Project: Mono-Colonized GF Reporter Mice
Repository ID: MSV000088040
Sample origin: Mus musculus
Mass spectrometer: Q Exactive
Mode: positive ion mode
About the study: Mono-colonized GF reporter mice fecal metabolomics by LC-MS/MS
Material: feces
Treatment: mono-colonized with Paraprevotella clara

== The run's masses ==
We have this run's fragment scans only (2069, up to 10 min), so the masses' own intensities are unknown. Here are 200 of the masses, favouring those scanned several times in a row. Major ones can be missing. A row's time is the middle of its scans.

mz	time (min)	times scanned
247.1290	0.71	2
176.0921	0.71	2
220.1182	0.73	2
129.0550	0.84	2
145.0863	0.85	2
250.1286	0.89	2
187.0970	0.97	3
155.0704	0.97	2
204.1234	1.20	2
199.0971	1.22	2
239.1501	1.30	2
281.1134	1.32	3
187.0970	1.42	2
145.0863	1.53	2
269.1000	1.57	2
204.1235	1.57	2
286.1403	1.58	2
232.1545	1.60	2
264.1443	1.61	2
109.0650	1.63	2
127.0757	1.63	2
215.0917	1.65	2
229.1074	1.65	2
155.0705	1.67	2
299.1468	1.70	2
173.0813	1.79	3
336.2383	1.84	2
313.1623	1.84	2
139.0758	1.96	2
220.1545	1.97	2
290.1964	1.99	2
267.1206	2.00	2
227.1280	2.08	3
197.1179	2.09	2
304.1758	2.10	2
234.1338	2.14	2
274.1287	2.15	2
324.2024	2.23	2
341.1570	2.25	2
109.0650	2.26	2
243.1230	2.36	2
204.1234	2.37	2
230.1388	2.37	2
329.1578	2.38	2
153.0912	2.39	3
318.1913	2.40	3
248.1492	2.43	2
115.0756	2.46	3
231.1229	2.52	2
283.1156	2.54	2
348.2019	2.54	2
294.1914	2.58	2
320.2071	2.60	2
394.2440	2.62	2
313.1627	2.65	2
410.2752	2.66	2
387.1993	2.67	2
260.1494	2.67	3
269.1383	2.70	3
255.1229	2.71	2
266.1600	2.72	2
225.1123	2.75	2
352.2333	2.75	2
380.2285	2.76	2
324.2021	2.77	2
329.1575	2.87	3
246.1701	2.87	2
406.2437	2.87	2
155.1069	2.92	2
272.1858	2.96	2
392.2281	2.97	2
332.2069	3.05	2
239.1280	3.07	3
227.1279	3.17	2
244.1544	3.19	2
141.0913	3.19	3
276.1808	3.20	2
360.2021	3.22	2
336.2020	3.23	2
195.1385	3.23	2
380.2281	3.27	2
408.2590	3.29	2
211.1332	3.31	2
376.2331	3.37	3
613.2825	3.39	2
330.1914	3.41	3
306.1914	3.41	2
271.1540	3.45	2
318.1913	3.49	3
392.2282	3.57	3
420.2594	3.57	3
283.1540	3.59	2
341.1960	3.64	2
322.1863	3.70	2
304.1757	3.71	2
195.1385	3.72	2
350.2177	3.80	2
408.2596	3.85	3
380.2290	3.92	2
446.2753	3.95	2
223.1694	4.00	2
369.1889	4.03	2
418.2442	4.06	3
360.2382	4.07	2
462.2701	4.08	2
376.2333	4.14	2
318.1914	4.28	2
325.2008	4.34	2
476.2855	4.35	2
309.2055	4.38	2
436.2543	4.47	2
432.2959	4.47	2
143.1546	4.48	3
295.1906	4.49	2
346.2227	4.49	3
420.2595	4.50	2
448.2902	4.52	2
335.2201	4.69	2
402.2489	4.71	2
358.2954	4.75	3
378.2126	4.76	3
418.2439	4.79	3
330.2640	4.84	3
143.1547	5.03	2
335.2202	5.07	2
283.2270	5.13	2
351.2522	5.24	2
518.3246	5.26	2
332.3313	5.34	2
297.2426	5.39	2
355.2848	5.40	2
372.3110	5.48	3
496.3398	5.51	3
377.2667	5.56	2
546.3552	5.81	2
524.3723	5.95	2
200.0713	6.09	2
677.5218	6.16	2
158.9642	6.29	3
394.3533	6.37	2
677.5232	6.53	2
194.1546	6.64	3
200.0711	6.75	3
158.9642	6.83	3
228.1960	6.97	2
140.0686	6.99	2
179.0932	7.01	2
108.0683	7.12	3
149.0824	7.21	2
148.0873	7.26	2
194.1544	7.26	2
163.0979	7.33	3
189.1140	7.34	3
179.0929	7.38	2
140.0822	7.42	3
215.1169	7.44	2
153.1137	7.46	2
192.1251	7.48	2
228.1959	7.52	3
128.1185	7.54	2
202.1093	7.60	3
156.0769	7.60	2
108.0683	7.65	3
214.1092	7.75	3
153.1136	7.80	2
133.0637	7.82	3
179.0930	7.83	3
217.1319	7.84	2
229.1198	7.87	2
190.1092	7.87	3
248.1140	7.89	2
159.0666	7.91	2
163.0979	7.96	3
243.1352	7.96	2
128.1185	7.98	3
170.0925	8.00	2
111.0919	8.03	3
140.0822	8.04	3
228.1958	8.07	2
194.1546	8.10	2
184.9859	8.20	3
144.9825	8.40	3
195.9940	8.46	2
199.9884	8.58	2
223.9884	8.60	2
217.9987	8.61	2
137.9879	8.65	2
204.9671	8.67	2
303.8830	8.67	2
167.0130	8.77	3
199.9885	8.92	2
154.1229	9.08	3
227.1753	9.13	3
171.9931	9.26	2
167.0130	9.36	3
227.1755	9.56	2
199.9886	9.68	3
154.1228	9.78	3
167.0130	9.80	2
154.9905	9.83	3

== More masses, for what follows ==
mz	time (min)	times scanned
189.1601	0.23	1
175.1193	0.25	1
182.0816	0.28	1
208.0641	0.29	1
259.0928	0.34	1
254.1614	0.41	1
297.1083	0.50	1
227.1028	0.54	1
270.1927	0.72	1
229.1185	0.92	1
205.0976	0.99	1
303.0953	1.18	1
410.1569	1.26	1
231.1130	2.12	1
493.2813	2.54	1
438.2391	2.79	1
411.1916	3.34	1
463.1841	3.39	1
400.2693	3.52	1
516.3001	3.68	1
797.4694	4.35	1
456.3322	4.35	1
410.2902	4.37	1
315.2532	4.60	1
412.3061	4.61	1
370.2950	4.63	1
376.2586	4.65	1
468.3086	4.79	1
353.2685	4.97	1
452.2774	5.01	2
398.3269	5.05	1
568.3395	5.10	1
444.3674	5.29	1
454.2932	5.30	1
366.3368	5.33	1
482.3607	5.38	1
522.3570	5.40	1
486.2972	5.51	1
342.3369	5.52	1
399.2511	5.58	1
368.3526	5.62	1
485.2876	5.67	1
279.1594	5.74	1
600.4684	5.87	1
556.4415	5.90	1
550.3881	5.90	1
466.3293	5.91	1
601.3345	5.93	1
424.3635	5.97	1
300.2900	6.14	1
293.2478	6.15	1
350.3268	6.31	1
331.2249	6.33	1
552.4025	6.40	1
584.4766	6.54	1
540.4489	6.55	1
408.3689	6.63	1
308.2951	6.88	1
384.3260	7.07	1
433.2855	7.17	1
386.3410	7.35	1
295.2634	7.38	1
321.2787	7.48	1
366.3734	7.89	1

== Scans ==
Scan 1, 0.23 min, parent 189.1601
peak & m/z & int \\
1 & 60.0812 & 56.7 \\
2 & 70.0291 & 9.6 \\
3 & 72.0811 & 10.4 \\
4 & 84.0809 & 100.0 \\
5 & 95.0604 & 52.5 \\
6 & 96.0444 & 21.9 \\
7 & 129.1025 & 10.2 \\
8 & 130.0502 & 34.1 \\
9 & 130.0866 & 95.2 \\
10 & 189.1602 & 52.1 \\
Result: C9H20N2O2, [M+H]+: Nepsilon,nepsilon,nepsilon-trimethyllysine or an isomer (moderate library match). C[N+](C)(C)CCCCC(N)C(=O)[O-].
Annotated peaks:
  189.1602: C9H21N2O2+ (precursor)
  130.0866: C6H12NO2+ loss of C3H9N
  84.0809: C5H10N+
  60.0812: C3H10N+

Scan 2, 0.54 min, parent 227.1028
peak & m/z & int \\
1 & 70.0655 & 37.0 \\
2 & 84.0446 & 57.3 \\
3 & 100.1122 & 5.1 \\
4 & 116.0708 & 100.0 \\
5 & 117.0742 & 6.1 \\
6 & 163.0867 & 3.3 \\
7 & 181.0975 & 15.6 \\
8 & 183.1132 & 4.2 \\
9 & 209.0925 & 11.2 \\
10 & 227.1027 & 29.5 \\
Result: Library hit: PyroGlu-Pro; C10H14N2O4; [M+H]+; C1CC(C(=O)O)N(C(=O)C2CCC(=O)N2)C1.
Annotated peaks:
  227.1027: C10H15N2O4+ (precursor)
  209.0925: C10H13N2O3+ loss of H2O
  183.1132: C9H15N2O2+ loss of CO2
  181.0975: C9H13N2O2+ loss of CH2O2
  116.0708: C5H10NO2+
  84.0446: C4H6NO+ (*C1CCC(=O)N1)
  70.0655: C4H8N+ pyrrolinium (proline/pyrrolidine immonium)

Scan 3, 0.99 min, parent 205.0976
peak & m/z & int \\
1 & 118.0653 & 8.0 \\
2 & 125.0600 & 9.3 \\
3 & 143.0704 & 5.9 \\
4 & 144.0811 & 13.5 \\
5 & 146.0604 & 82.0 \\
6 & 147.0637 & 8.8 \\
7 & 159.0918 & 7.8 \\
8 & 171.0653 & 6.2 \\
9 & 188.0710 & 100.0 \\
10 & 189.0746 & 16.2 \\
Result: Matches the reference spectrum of Tryptophan. Formula C11H12N2O2, ion [M+H]+, structure NC(Cc1c[nH]c2ccccc12)C(=O)O. Alternative with the same formula: O=C(O)CNCc1c[nH]c2ccccc12.
Annotated peaks:
  188.0710: C11H10NO2+ loss of NH3
  159.0918: C10H11N2+ loss of CH2O2
  146.0604: C9H8NO+ loss of C2H5NO
  144.0811: C10H10N+ loss of CH3NO2
  118.0653: C8H8N+ loss of C3H5NO2

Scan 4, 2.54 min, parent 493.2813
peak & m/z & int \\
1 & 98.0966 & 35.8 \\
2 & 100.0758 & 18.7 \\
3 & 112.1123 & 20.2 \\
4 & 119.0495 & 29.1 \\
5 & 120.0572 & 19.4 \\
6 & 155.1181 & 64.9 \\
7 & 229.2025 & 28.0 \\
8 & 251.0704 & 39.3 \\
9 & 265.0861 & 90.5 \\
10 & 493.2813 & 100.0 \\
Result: Tentatively O=C1C2c3cc(ccc3OC2c2ccc(O)cc2)C2CC(O)=NCCCN1CCCCNCCCN2 or a related isomer (C28H36N4O4, [M+H]+).
Chance of each structure for C28H36N4O4 [M+H]+:
  O=C1C2c3cc(ccc3OC2c2ccc(O)cc2)C2CC(O)=NCCCN1CCCCNCCCN2, p=0.35
  O=C1CC2NCCCNCCCCN(CCCN1)C(=O)C=Cc1ccc(O)c(c1)Oc1ccc2cc1, p=0.12
  O=C1CC2NCCCNCCCCN(CCCN1)C(=O)C1c3c(cccc32)OC1c1ccc(O)cc1, p=0.11
  O=C1CC2NCCCCNCCCN(CCCN1)C(=O)C1c3cc2ccc3OC1c1ccc(O)cc1, p=0.06
  other, p=0.36
Annotated peaks:
  493.2813: C28H37N4O4+ (precursor)
  265.0861: C17H13O3+
  251.0704: C16H11O3+
  229.2025: C11H25N4O+
  155.1181: C8H15N2O+
  120.0572: C8H8O+•
  119.0495: C8H7O+
  112.1123: C7H14N+
  100.0758: C5H10NO+
  98.0966: C6H12N+

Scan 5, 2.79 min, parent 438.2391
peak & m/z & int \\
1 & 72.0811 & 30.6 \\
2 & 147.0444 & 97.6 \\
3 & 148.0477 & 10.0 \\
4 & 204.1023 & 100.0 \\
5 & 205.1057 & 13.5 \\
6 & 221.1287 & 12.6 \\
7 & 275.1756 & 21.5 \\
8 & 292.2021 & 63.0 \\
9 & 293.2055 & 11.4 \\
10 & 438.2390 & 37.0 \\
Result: C25H31N3O4, seen as [M+H]+. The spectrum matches Dicoumaroyl Spermidine, O=C(C=Cc1ccc(O)cc1)NCCCCNCCCNC(=O)C=Cc1ccc(O)cc1 (MSI level 2).
Annotated peaks:
  438.2390: C25H32N3O4+ (precursor)
  292.2021: C16H26N3O2+
  275.1756: C16H23N2O2+
  221.1287: C12H17N2O2+ (*NCCCNC(=O)C=Cc1ccc(O)cc1)
  204.1023: C12H14NO2+ (*CCCNC(=O)C=Cc1ccc(O)cc1)
  147.0444: C9H7O2+ coumaroyl acylium
  72.0811: C4H10N+

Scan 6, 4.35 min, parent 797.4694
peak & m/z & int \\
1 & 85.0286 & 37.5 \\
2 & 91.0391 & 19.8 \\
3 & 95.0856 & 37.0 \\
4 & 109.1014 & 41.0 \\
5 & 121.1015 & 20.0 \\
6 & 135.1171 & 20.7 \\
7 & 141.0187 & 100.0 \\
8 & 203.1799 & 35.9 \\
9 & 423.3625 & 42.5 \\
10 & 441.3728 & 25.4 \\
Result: Tentatively Soyasaponin III, CC1(C)CC(O)C2(C)CCC3(C)C(=CCC4C5(C)CCC(OC6OC(C(=O)O)C(O)C(O)C6OC6OC(CO)C(O)C(O)C6O)C(C)(CO)C5CCC43C)C2C1 or a related isomer (C42H68O14, [M+H]+).
Chance of each structure for C42H68O14 [M+H]+:
  Soyasaponin III, CC1(C)CC(O)C2(C)CCC3(C)C(=CCC4C5(C)CCC(OC6OC(C(=O)O)C(O)C(O)C6OC6OC(CO)C(O)C(O)C6O)C(C)(CO)C5CCC43C)C2C1, p=0.29
  other, p=0.71
Annotated peaks:
  441.3728: C30H49O2+
  423.3625: C30H47O+
  203.1799: C15H23+
  141.0187: C6H5O4+
  135.1171: C10H15+
  109.1014: C8H13+
  95.0856: C7H11+
  91.0391: C3H7O3+
  85.0286: C4H5O2+

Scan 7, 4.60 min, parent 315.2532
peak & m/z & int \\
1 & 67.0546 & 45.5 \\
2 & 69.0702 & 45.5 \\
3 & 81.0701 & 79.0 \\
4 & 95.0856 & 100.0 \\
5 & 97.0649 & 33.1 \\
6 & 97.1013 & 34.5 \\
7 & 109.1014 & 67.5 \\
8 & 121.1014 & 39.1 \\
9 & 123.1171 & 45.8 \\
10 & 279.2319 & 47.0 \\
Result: A weak lead: FA 18:1;O2, C18H34O4, [M+H]+.
Annotated peaks:
  279.2319: C18H31O2+ loss of 2 H2O
  123.1171: C9H15+
  109.1014: C8H13+
  97.1013: C7H13+
  97.0649: C6H9O+
  95.0856: C7H11+
  81.0701: C6H9+
  69.0702: C5H9+
  67.0546: C5H7+

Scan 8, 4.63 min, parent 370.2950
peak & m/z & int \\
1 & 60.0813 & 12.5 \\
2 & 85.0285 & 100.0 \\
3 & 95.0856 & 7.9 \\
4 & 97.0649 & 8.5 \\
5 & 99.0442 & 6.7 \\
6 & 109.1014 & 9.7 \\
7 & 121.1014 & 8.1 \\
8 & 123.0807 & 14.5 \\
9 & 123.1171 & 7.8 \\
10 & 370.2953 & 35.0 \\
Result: [M+H]+ of CAR 14:1, C21H39NO4 (rule-based lipid annotation).
Annotated peaks:
  370.2953: C21H40NO4+ (precursor)
  123.1171: C9H15+
  109.1014: C8H13+
  99.0442: C5H7O2+
  97.0649: C6H9O+
  95.0856: C7H11+
  85.0285: C4H5O2+
  60.0813: C3H10N+

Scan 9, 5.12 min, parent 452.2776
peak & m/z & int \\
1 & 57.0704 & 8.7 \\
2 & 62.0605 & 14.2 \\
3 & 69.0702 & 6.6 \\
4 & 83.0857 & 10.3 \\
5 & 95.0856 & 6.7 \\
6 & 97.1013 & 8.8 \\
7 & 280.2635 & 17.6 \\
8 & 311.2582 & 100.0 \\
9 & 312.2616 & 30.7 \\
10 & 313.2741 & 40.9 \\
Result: [M+H]+ of LPE 16:1, C21H42NO7P (rule-based lipid annotation).
Annotated peaks:
  313.2741: C19H37O3+
  311.2582: C19H35O3+
  280.2635: C18H34NO+
  97.1013: C7H13+
  95.0856: C7H11+
  83.0857: C6H11+
  69.0702: C5H9+
  62.0605: C2H8NO+
  57.0704: C4H9+

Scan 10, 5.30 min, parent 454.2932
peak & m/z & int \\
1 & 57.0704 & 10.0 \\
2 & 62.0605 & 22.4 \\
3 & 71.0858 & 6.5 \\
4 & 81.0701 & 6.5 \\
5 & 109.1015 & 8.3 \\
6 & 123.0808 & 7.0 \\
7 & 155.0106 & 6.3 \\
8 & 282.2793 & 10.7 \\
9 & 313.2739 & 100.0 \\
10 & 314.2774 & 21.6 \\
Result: [M+H]+ of LPE 16:0, C21H44NO7P (rule-based lipid annotation).
Annotated peaks:
  313.2739: C19H37O3+
  282.2793: C18H36NO+
  155.0106: C3H8O5P+
  109.1015: C8H13+
  81.0701: C6H9+
  71.0858: C5H11+
  62.0605: C2H8NO+
  57.0704: C4H9+

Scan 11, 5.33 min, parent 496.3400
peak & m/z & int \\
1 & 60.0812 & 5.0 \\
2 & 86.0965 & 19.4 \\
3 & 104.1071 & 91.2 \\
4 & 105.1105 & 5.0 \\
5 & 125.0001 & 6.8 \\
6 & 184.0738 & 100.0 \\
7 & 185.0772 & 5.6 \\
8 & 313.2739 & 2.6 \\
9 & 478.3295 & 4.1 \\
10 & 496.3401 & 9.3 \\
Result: lysophosphatidylcholine; LPC 16:0; C24H50NO7P; [M+H]+.
Annotated peaks:
  496.3401: C24H51NO7P+ (precursor)
  478.3295: C24H49NO6P+ loss of H2O
  184.0738: C5H15NO4P+
  125.0001: C2H6O4P+
  104.1071: C5H14NO+
  86.0965: C5H12N+
  60.0812: C3H10N+

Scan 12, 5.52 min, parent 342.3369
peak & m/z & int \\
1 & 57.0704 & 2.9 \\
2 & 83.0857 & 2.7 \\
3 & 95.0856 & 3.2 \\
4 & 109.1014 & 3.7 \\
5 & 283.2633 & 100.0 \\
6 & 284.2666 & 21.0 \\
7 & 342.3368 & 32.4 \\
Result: Tentatively hexadecanoylcholine, CCCCCCCCCCCCCCCC(=O)OCC[N+](C)(C)C or a related isomer (C21H44NO2, [M]+).
Annotated peaks:
  342.3368: C21H44NO2+ (precursor)
  283.2633: C18H35O2+ loss of C3H9N

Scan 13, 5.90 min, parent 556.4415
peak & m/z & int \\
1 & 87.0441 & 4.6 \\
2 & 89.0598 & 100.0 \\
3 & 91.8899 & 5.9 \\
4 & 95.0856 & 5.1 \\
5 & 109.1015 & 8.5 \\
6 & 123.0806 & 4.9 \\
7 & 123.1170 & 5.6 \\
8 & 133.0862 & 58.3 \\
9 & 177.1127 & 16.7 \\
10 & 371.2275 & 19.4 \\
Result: Likely Octaethylene glycol monododecyl ether, CCCCCCCCCCCCOCCOCCOCCOCCOCCOCCOCCOCCO or a close isomer (C28H58O9, [M+NH4]+).
Annotated peaks:
  371.2275: C16H35O9+
  177.1127: C8H17O4+
  133.0862: C6H13O3+
  123.1170: C9H15+
  109.1015: C8H13+
  95.0856: C7H11+
  89.0598: C4H9O2+
  87.0441: C4H7O2+

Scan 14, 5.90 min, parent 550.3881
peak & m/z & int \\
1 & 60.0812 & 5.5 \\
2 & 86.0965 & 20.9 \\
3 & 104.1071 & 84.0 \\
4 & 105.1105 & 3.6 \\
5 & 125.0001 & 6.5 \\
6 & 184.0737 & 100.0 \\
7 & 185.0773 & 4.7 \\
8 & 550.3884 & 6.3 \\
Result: Lipid: LPC 20:1 (C28H56NO7P, [M+H]+).
Annotated peaks:
  550.3884: C28H57NO7P+ (precursor)
  184.0737: C5H15NO4P+
  125.0001: C2H6O4P+
  104.1071: C5H14NO+
  86.0965: C5H12N+
  60.0812: C3H10N+

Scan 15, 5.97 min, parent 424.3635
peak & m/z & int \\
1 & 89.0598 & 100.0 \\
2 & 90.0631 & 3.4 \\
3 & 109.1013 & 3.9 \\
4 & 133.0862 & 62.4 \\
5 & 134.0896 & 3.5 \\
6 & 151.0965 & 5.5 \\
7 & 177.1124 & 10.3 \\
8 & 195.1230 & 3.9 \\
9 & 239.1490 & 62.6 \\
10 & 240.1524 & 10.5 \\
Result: Likely Laureth-5, CCCCCCCCCCCCOCCOCCOCCOCCOCCO or a close isomer (C22H46O6, [M+NH4]+).
Chance of each structure for C22H46O6 [M+NH4]+:
  Laureth-5, CCCCCCCCCCCCOCCOCCOCCOCCOCCO, p=0.49
  CCCCCCCCCCC(C)OCCOCCOCCOCCOCCO, p=0.17
  CCCCCCCCCC(CC)OCCOCCOCCOCCOCCO, p=0.09
  CCCCCCCC(CCCC)OCCOCCOCCOCCOCCO, p=0.04
  other, p=0.21
Annotated peaks:
  239.1490: C10H23O6+
  151.0965: C6H15O4+

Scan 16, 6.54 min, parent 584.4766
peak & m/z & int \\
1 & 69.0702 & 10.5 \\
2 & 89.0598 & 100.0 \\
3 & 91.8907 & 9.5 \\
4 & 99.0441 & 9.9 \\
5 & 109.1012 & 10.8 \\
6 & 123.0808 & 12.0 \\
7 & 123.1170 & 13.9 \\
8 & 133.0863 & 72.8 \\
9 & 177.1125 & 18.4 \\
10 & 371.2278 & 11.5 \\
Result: Tentatively CCCCCCCCCCCCCCOCCOCCOCCOCCOCCOCCOCCOCCO or a related isomer (C30H62O9, [M+NH4]+).
Annotated peaks:
  371.2278: C16H35O9+
  177.1125: C8H17O4+
  133.0863: C6H13O3+
  123.1170: C9H15+
  109.1012: C8H13+
  99.0441: C5H7O2+
  89.0598: C4H9O2+
  69.0702: C5H9+

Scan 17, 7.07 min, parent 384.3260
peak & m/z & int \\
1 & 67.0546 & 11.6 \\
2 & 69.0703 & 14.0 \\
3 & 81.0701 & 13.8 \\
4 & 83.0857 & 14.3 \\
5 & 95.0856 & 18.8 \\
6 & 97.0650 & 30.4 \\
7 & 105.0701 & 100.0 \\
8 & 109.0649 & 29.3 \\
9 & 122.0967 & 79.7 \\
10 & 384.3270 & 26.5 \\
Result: [M+H]+ of C26H41NO. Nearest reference: FA 18:2 amide of phenethylamine; the fit is partial.
Annotated peaks:
  384.3270: C26H42NO+ (precursor)
  122.0967: C8H12N+
  105.0701: C8H9+
  97.0650: C6H9O+
  95.0856: C7H11+
  83.0857: C6H11+
  81.0701: C6H9+

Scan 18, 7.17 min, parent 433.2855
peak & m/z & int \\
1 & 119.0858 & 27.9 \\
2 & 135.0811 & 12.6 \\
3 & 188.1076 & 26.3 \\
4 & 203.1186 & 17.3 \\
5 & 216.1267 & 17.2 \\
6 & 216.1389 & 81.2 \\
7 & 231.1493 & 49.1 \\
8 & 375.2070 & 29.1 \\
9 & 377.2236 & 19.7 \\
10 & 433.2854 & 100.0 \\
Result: Likely CCOc1ccc2c(c1)C(C)=CC(C)(C)N2c1cc(OCC)cc2c1NC(C)(C)C=C2C (C28H36N2O2, [M+H]+).
Chance of each structure for C28H36N2O2 [M+H]+:
  CCOc1ccc2c(c1)C(C)=CC(C)(C)N2c1cc(OCC)cc2c1NC(C)(C)C=C2C, p=0.73
  other, p=0.27
Annotated peaks:
  433.2854: C28H37N2O2+ (precursor)
  377.2236: C24H29N2O2+ loss of C4H8
  375.2070: C24H27N2O2+ loss of C4H10
  231.1493: C14H19N2O+
  216.1389: C14H18NO+
  216.1267: C13H16N2O+•
  203.1186: C12H15N2O+
  188.1076: C12H14NO+
  135.0811: C9H11O+
  119.0858: C9H11+

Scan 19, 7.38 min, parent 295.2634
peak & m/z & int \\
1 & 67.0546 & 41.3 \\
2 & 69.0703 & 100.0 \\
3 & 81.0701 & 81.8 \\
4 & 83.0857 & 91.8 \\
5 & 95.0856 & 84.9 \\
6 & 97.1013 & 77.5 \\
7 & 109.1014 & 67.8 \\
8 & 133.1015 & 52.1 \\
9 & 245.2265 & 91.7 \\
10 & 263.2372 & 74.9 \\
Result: A weak lead: FA 18:1;O methyl ester, C19H36O3, [M+H-H2O]+.
Annotated peaks:
  263.2372: C18H31O+ loss of CH4O
  245.2265: C18H29+
  133.1015: C10H13+
  109.1014: C8H13+
  97.1013: C7H13+
  95.0856: C7H11+
  83.0857: C6H11+
  81.0701: C6H9+
  69.0703: C5H9+
  67.0546: C5H7+

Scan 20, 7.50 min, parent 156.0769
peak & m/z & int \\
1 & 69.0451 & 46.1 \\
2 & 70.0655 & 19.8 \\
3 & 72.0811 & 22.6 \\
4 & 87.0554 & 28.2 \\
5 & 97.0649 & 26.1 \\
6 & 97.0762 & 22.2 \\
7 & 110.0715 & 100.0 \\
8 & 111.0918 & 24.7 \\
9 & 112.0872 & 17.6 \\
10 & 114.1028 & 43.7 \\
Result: [M+H]+ of C6H9N3O2; best candidate, uncertain: histidine, NC(Cc1c[nH]cn1)C(=O)O.
Chance of each structure for C6H9N3O2 [M+H]+:
  histidine, NC(Cc1c[nH]cn1)C(=O)O, p=0.62
  other, p=0.38
Annotated peaks:
  112.0872: C5H10N3+ loss of CO2
  110.0715: C5H8N3+ loss of CH2O2
  97.0762: C5H9N2+ loss of CHNO2
  87.0554: C3H7N2O+ loss of C3H3NO
  72.0811: C4H10N+ loss of C2N2O2
  70.0655: C4H8N+ loss of C2H2N2O2
  69.0451: C3H5N2+ loss of C3H5NO2

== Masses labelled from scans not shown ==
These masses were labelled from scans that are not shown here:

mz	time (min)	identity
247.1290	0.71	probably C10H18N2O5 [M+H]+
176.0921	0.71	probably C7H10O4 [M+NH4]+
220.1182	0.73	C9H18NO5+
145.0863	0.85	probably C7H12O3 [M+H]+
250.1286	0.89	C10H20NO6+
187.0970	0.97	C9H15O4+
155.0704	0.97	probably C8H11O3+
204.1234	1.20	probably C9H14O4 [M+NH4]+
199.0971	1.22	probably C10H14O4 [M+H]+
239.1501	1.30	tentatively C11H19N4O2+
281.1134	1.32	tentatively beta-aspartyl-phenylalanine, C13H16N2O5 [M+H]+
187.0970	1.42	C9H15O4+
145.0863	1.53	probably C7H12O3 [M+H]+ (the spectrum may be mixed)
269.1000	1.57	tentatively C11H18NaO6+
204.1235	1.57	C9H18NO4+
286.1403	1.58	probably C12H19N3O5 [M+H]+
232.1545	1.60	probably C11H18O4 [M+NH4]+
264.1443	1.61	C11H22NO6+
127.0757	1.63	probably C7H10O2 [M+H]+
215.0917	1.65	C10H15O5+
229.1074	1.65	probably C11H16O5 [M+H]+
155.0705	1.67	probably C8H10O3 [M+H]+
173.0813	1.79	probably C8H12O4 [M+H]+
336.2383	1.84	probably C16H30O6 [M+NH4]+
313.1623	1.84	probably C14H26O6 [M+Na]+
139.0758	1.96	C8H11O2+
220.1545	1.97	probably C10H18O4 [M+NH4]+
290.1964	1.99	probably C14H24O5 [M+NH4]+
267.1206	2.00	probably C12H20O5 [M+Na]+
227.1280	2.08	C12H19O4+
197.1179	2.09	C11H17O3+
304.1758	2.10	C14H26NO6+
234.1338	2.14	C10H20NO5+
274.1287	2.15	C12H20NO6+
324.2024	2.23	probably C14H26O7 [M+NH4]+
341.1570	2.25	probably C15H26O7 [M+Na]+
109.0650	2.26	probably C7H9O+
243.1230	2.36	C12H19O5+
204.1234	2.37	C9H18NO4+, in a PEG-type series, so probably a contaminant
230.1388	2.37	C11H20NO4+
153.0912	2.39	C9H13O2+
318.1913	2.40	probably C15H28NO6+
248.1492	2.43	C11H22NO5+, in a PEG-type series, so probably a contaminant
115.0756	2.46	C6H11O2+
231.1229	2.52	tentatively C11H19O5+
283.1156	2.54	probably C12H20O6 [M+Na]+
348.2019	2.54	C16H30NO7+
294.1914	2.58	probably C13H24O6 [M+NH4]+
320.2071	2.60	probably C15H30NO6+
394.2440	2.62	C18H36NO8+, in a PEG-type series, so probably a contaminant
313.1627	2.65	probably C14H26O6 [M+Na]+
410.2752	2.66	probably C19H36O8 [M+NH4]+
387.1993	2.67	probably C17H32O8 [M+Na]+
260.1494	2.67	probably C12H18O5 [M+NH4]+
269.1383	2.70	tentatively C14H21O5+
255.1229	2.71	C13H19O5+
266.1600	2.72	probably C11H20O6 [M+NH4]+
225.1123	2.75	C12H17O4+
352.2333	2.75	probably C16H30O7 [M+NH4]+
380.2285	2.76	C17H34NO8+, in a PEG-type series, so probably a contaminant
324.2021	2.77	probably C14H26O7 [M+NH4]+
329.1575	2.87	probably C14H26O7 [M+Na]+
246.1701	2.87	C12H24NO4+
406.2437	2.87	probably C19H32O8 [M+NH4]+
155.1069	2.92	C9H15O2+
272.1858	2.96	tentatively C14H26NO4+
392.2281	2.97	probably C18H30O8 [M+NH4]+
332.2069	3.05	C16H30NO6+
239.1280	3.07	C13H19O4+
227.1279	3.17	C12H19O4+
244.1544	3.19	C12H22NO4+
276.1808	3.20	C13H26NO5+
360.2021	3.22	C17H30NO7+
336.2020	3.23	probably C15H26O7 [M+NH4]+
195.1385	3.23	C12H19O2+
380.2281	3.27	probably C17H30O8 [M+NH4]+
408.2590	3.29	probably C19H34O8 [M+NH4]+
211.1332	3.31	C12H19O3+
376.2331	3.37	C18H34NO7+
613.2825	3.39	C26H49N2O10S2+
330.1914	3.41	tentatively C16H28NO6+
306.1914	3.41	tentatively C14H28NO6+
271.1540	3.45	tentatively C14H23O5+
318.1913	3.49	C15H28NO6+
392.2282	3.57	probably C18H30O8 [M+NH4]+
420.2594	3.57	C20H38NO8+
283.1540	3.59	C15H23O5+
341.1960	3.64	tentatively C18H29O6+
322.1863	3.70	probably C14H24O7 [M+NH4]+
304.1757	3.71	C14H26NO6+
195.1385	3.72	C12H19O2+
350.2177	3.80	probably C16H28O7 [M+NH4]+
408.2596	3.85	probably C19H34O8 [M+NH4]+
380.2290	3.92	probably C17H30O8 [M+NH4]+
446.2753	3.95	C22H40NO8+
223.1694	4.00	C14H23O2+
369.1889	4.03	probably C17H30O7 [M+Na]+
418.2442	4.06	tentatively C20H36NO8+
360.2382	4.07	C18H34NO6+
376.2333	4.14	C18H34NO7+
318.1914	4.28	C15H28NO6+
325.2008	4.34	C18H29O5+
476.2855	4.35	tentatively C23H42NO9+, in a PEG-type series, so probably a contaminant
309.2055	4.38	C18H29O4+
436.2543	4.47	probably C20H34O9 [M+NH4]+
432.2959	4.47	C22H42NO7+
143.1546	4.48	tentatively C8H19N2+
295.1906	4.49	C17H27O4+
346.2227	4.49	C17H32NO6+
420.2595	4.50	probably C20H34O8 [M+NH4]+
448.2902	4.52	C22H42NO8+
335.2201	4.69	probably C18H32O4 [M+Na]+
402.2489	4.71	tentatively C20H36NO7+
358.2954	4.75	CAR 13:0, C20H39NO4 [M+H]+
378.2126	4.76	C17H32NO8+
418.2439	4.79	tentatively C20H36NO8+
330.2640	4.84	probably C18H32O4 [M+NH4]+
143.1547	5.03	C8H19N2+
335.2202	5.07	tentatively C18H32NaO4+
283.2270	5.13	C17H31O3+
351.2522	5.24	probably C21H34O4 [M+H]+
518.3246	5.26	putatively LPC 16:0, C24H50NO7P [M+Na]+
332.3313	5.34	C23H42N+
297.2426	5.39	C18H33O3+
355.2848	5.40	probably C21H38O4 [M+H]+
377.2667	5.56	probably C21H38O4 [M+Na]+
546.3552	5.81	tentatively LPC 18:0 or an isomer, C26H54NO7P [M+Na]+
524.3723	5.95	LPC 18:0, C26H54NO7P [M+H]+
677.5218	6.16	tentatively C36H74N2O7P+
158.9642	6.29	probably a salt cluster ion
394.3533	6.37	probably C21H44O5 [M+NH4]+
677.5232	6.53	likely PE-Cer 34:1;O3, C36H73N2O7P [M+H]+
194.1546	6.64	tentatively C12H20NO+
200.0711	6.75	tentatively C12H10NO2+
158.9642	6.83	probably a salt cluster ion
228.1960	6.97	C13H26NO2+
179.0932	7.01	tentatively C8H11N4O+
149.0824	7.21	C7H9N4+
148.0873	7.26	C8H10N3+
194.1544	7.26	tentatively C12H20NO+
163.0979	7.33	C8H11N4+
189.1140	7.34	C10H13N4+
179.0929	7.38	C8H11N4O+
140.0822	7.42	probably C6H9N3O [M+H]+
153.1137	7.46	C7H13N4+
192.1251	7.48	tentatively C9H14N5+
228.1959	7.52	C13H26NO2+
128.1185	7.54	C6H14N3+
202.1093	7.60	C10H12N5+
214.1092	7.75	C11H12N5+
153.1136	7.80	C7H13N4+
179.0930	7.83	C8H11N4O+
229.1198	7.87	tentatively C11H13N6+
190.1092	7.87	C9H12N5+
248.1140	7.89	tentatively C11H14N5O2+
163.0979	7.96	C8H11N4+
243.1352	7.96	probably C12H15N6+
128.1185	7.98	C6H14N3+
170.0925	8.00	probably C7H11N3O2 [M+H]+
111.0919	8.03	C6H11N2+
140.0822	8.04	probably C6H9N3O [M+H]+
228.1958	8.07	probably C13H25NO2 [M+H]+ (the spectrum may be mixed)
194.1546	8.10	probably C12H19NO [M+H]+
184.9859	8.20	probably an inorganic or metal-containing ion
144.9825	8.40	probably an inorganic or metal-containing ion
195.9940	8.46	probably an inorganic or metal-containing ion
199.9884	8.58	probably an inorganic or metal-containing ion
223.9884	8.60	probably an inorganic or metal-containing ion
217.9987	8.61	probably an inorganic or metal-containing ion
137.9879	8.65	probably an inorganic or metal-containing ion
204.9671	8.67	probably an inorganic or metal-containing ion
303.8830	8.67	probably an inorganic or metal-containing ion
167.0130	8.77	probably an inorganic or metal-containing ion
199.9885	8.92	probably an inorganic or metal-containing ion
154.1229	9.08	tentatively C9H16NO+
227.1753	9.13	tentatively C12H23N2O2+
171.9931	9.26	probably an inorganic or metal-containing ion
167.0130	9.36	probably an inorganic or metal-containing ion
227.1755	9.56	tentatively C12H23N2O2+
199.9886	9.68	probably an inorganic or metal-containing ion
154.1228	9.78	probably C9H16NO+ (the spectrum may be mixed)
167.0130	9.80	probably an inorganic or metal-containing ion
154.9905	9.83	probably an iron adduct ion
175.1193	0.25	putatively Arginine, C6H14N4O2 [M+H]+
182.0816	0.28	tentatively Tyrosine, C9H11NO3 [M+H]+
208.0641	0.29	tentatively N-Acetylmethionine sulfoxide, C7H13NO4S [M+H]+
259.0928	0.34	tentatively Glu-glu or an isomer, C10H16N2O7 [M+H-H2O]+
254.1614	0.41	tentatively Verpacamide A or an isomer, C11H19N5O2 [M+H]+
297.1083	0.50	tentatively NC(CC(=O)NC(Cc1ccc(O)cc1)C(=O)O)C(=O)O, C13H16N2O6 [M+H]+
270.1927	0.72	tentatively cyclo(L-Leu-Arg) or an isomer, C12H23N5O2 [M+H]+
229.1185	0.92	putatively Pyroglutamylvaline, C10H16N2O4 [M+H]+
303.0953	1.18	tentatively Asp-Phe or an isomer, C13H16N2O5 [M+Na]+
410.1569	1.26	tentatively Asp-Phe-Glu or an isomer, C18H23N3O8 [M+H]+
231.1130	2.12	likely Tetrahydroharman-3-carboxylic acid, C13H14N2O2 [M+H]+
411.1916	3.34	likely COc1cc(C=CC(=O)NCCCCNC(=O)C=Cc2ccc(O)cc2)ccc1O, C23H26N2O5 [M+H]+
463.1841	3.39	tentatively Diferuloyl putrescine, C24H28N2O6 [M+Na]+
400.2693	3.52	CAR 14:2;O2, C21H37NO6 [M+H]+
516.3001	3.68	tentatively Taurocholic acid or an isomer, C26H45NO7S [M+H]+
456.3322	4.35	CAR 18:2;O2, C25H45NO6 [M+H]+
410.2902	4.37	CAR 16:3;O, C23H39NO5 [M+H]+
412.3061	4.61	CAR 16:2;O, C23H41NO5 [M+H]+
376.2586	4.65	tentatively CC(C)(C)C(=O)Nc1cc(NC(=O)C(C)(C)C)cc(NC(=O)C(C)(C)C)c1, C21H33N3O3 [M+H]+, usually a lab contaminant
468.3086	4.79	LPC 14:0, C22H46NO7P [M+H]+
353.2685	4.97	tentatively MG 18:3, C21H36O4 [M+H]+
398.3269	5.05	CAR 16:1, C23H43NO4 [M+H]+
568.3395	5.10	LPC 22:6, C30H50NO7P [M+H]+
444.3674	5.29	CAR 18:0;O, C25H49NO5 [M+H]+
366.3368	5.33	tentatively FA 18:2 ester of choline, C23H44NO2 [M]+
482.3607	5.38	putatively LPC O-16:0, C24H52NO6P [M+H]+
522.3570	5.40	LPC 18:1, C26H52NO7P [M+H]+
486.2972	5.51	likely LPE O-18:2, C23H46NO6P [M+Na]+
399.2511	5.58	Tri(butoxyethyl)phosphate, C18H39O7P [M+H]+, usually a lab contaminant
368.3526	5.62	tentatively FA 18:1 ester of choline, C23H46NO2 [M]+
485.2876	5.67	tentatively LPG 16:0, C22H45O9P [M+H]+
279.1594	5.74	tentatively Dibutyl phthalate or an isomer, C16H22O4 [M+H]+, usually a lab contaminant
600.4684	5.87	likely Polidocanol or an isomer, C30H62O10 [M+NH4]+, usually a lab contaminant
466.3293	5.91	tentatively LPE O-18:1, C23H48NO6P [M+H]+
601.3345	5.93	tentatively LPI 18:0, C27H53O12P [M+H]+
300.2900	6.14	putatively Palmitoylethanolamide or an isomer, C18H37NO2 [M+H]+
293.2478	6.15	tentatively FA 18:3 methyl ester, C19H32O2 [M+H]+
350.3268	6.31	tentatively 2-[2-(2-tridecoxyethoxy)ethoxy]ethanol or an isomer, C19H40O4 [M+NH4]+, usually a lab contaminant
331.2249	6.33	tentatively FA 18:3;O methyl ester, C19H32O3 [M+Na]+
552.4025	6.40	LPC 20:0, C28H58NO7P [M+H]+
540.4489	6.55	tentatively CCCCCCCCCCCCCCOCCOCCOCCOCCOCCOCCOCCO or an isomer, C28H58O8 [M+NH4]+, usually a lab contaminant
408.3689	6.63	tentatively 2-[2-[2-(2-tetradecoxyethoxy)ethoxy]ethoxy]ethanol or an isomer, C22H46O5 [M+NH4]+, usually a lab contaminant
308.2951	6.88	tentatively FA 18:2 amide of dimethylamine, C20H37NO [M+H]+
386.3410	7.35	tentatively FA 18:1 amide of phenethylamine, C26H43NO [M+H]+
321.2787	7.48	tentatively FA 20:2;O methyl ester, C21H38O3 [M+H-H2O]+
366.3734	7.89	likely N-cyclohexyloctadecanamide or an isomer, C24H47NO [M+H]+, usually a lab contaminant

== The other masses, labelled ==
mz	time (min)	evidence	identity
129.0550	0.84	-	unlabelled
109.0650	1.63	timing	probably [M+H-H2O]+ of the molecule that gives 127.0757 (C7H10O2)
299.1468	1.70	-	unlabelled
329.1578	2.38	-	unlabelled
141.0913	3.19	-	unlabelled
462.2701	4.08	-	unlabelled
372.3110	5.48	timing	probably [M+NH4]+ of the molecule that gives 355.2848 (C21H38O4)
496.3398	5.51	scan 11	LPC 16:0, C24H50NO7P [M+H]+
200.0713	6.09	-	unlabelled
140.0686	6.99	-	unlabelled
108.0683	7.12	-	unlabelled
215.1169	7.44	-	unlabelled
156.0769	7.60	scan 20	tentatively histidine, C6H9N3O2 [M+H]+
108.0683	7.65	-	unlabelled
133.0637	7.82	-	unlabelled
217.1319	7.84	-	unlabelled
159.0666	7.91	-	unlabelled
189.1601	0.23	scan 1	tentatively Nepsilon,nepsilon,nepsilon-trimethyllysine or an isomer, C9H20N2O2 [M+H]+
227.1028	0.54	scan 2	putatively PyroGlu-Pro, C10H14N2O4 [M+H]+
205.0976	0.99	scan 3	putatively Tryptophan or an isomer, C11H12N2O2 [M+H]+
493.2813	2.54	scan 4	tentatively O=C1C2c3cc(ccc3OC2c2ccc(O)cc2)C2CC(O)=NCCCN1CCCCNCCCN2 or an isomer, C28H36N4O4 [M+H]+
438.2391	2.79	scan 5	putatively Dicoumaroyl Spermidine, C25H31N3O4 [M+H]+
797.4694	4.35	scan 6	tentatively Soyasaponin III or an isomer, C42H68O14 [M+H]+
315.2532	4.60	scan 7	tentatively FA 18:1;O2, C18H34O4 [M+H]+
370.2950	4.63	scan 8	CAR 14:1, C21H39NO4 [M+H]+
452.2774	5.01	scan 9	LPE 16:1, C21H42NO7P [M+H]+
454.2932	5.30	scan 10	LPE 16:0, C21H44NO7P [M+H]+
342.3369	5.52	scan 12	tentatively hexadecanoylcholine or an isomer, C21H44NO2 [M]+
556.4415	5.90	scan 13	likely Octaethylene glycol monododecyl ether or an isomer, C28H58O9 [M+NH4]+, usually a lab contaminant
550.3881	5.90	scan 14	LPC 20:1, C28H56NO7P [M+H]+
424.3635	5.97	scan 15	likely Laureth-5 or an isomer, C22H46O6 [M+NH4]+, usually a lab contaminant
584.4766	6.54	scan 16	tentatively CCCCCCCCCCCCCCOCCOCCOCCOCCOCCOCCOCCOCCO or an isomer, C30H62O9 [M+NH4]+, usually a lab contaminant
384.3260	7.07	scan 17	tentatively FA 18:2 amide of phenethylamine or an isomer, C26H41NO [M+H]+
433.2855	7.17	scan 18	likely CCOc1ccc2c(c1)C(C)=CC(C)(C)N2c1cc(OCC)cc2c1NC(C)(C)C=C2C, C28H36N2O2 [M+H]+, usually a lab contaminant
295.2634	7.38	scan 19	tentatively FA 18:1;O methyl ester, C19H36O3 [M+H-H2O]+

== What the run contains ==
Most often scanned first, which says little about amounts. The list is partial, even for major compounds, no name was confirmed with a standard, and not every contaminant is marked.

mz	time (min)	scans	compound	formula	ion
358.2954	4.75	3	CAR 13:0	C20H39NO4	[M+H]+
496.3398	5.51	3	LPC 16:0	C24H50NO7P	[M+H]+
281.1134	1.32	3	tentatively beta-aspartyl-phenylalanine	C13H16N2O5	[M+H]+
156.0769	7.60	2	tentatively histidine	C6H9N3O2	[M+H]+
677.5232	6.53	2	likely PE-Cer 34:1;O3	C36H73N2O7P	[M+H]+
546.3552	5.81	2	tentatively LPC 18:0 or an isomer	C26H54NO7P	[M+Na]+
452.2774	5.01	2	LPE 16:1	C21H42NO7P	[M+H]+
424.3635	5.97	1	likely Laureth-5 or an isomer, usually a lab contaminant	C22H46O6	[M+NH4]+
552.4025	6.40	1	LPC 20:0	C28H58NO7P	[M+H]+
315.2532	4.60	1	tentatively FA 18:1;O2	C18H34O4	[M+H]+
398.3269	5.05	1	CAR 16:1	C23H43NO4	[M+H]+
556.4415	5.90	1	likely Octaethylene glycol monododecyl ether or an isomer, usually a lab contaminant	C28H58O9	[M+NH4]+
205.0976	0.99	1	putatively Tryptophan or an isomer	C11H12N2O2	[M+H]+
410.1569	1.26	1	tentatively Asp-Phe-Glu or an isomer	C18H23N3O8	[M+H]+
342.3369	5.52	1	tentatively hexadecanoylcholine or an isomer	C21H44NO2	[M]+
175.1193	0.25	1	putatively Arginine	C6H14N4O2	[M+H]+
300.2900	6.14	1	putatively Palmitoylethanolamide or an isomer	C18H37NO2	[M+H]+
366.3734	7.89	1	likely N-cyclohexyloctadecanamide or an isomer, usually a lab contaminant	C24H47NO	[M+H]+
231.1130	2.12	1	likely Tetrahydroharman-3-carboxylic acid	C13H14N2O2	[M+H]+
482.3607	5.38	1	putatively LPC O-16:0	C24H52NO6P	[M+H]+
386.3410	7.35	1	tentatively FA 18:1 amide of phenethylamine	C26H43NO	[M+H]+
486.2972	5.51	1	likely LPE O-18:2	C23H46NO6P	[M+Na]+
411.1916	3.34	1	likely COc1cc(C=CC(=O)NCCCCNC(=O)C=Cc2ccc(O)cc2)ccc1O	C23H26N2O5	[M+H]+
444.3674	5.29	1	CAR 18:0;O	C25H49NO5	[M+H]+
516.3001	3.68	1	tentatively Taurocholic acid or an isomer	C26H45NO7S	[M+H]+
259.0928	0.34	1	tentatively Glu-glu or an isomer	C10H16N2O7	[M+H-H2O]+
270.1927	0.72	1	tentatively cyclo(L-Leu-Arg) or an isomer	C12H23N5O2	[M+H]+
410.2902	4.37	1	CAR 16:3;O	C23H39NO5	[M+H]+
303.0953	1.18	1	tentatively Asp-Phe or an isomer	C13H16N2O5	[M+Na]+
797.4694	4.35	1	tentatively Soyasaponin III or an isomer	C42H68O14	[M+H]+
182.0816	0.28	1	tentatively Tyrosine	C9H11NO3	[M+H]+
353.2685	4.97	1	tentatively MG 18:3	C21H36O4	[M+H]+
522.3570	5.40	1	LPC 18:1	C26H52NO7P	[M+H]+
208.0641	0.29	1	tentatively N-Acetylmethionine sulfoxide	C7H13NO4S	[M+H]+
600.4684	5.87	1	likely Polidocanol or an isomer, usually a lab contaminant	C30H62O10	[M+NH4]+
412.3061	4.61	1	CAR 16:2;O	C23H41NO5	[M+H]+
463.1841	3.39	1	tentatively Diferuloyl putrescine	C24H28N2O6	[M+Na]+
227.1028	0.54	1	putatively PyroGlu-Pro	C10H14N2O4	[M+H]+
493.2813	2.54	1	tentatively O=C1C2c3cc(ccc3OC2c2ccc(O)cc2)C2CC(O)=NCCCN1CCCCNCCCN2 or an isomer	C28H36N4O4	[M+H]+
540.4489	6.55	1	tentatively CCCCCCCCCCCCCCOCCOCCOCCOCCOCCOCCOCCO or an isomer, usually a lab contaminant	C28H58O8	[M+NH4]+
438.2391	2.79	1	putatively Dicoumaroyl Spermidine	C25H31N3O4	[M+H]+
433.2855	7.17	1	likely CCOc1ccc2c(c1)C(C)=CC(C)(C)N2c1cc(OCC)cc2c1NC(C)(C)C=C2C, usually a lab contaminant	C28H36N2O2	[M+H]+
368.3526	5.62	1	tentatively FA 18:1 ester of choline	C23H46NO2	[M]+
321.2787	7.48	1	tentatively FA 20:2;O methyl ester	C21H38O3	[M+H-H2O]+
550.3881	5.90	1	LPC 20:1	C28H56NO7P	[M+H]+
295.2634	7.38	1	tentatively FA 18:1;O methyl ester	C19H36O3	[M+H-H2O]+
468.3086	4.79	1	LPC 14:0	C22H46NO7P	[M+H]+
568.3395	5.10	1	LPC 22:6	C30H50NO7P	[M+H]+
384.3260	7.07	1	tentatively FA 18:2 amide of phenethylamine or an isomer	C26H41NO	[M+H]+
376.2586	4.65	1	tentatively CC(C)(C)C(=O)Nc1cc(NC(=O)C(C)(C)C)cc(NC(=O)C(C)(C)C)c1, usually a lab contaminant	C21H33N3O3	[M+H]+
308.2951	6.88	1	tentatively FA 18:2 amide of dimethylamine	C20H37NO	[M+H]+
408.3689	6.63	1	tentatively 2-[2-[2-(2-tetradecoxyethoxy)ethoxy]ethoxy]ethanol or an isomer, usually a lab contaminant	C22H46O5	[M+NH4]+
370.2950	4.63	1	CAR 14:1	C21H39NO4	[M+H]+
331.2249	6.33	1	tentatively FA 18:3;O methyl ester	C19H32O3	[M+Na]+
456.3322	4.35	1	CAR 18:2;O2	C25H45NO6	[M+H]+
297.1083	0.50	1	tentatively NC(CC(=O)NC(Cc1ccc(O)cc1)C(=O)O)C(=O)O	C13H16N2O6	[M+H]+
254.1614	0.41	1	tentatively Verpacamide A or an isomer	C11H19N5O2	[M+H]+
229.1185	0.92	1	putatively Pyroglutamylvaline	C10H16N2O4	[M+H]+
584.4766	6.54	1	tentatively CCCCCCCCCCCCCCOCCOCCOCCOCCOCCOCCOCCOCCO or an isomer, usually a lab contaminant	C30H62O9	[M+NH4]+
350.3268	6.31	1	tentatively 2-[2-(2-tridecoxyethoxy)ethoxy]ethanol or an isomer, usually a lab contaminant	C19H40O4	[M+NH4]+
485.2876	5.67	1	tentatively LPG 16:0	C22H45O9P	[M+H]+
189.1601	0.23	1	tentatively Nepsilon,nepsilon,nepsilon-trimethyllysine or an isomer	C9H20N2O2	[M+H]+
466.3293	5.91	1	tentatively LPE O-18:1	C23H48NO6P	[M+H]+
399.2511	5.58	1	Tri(butoxyethyl)phosphate, usually a lab contaminant	C18H39O7P	[M+H]+
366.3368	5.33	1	tentatively FA 18:2 ester of choline	C23H44NO2	[M]+
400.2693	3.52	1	CAR 14:2;O2	C21H37NO6	[M+H]+
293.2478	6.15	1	tentatively FA 18:3 methyl ester	C19H32O2	[M+H]+
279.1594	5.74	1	tentatively Dibutyl phthalate or an isomer, usually a lab contaminant	C16H22O4	[M+H]+
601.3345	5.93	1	tentatively LPI 18:0	C27H53O12P	[M+H]+
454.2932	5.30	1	LPE 16:0	C21H44NO7P	[M+H]+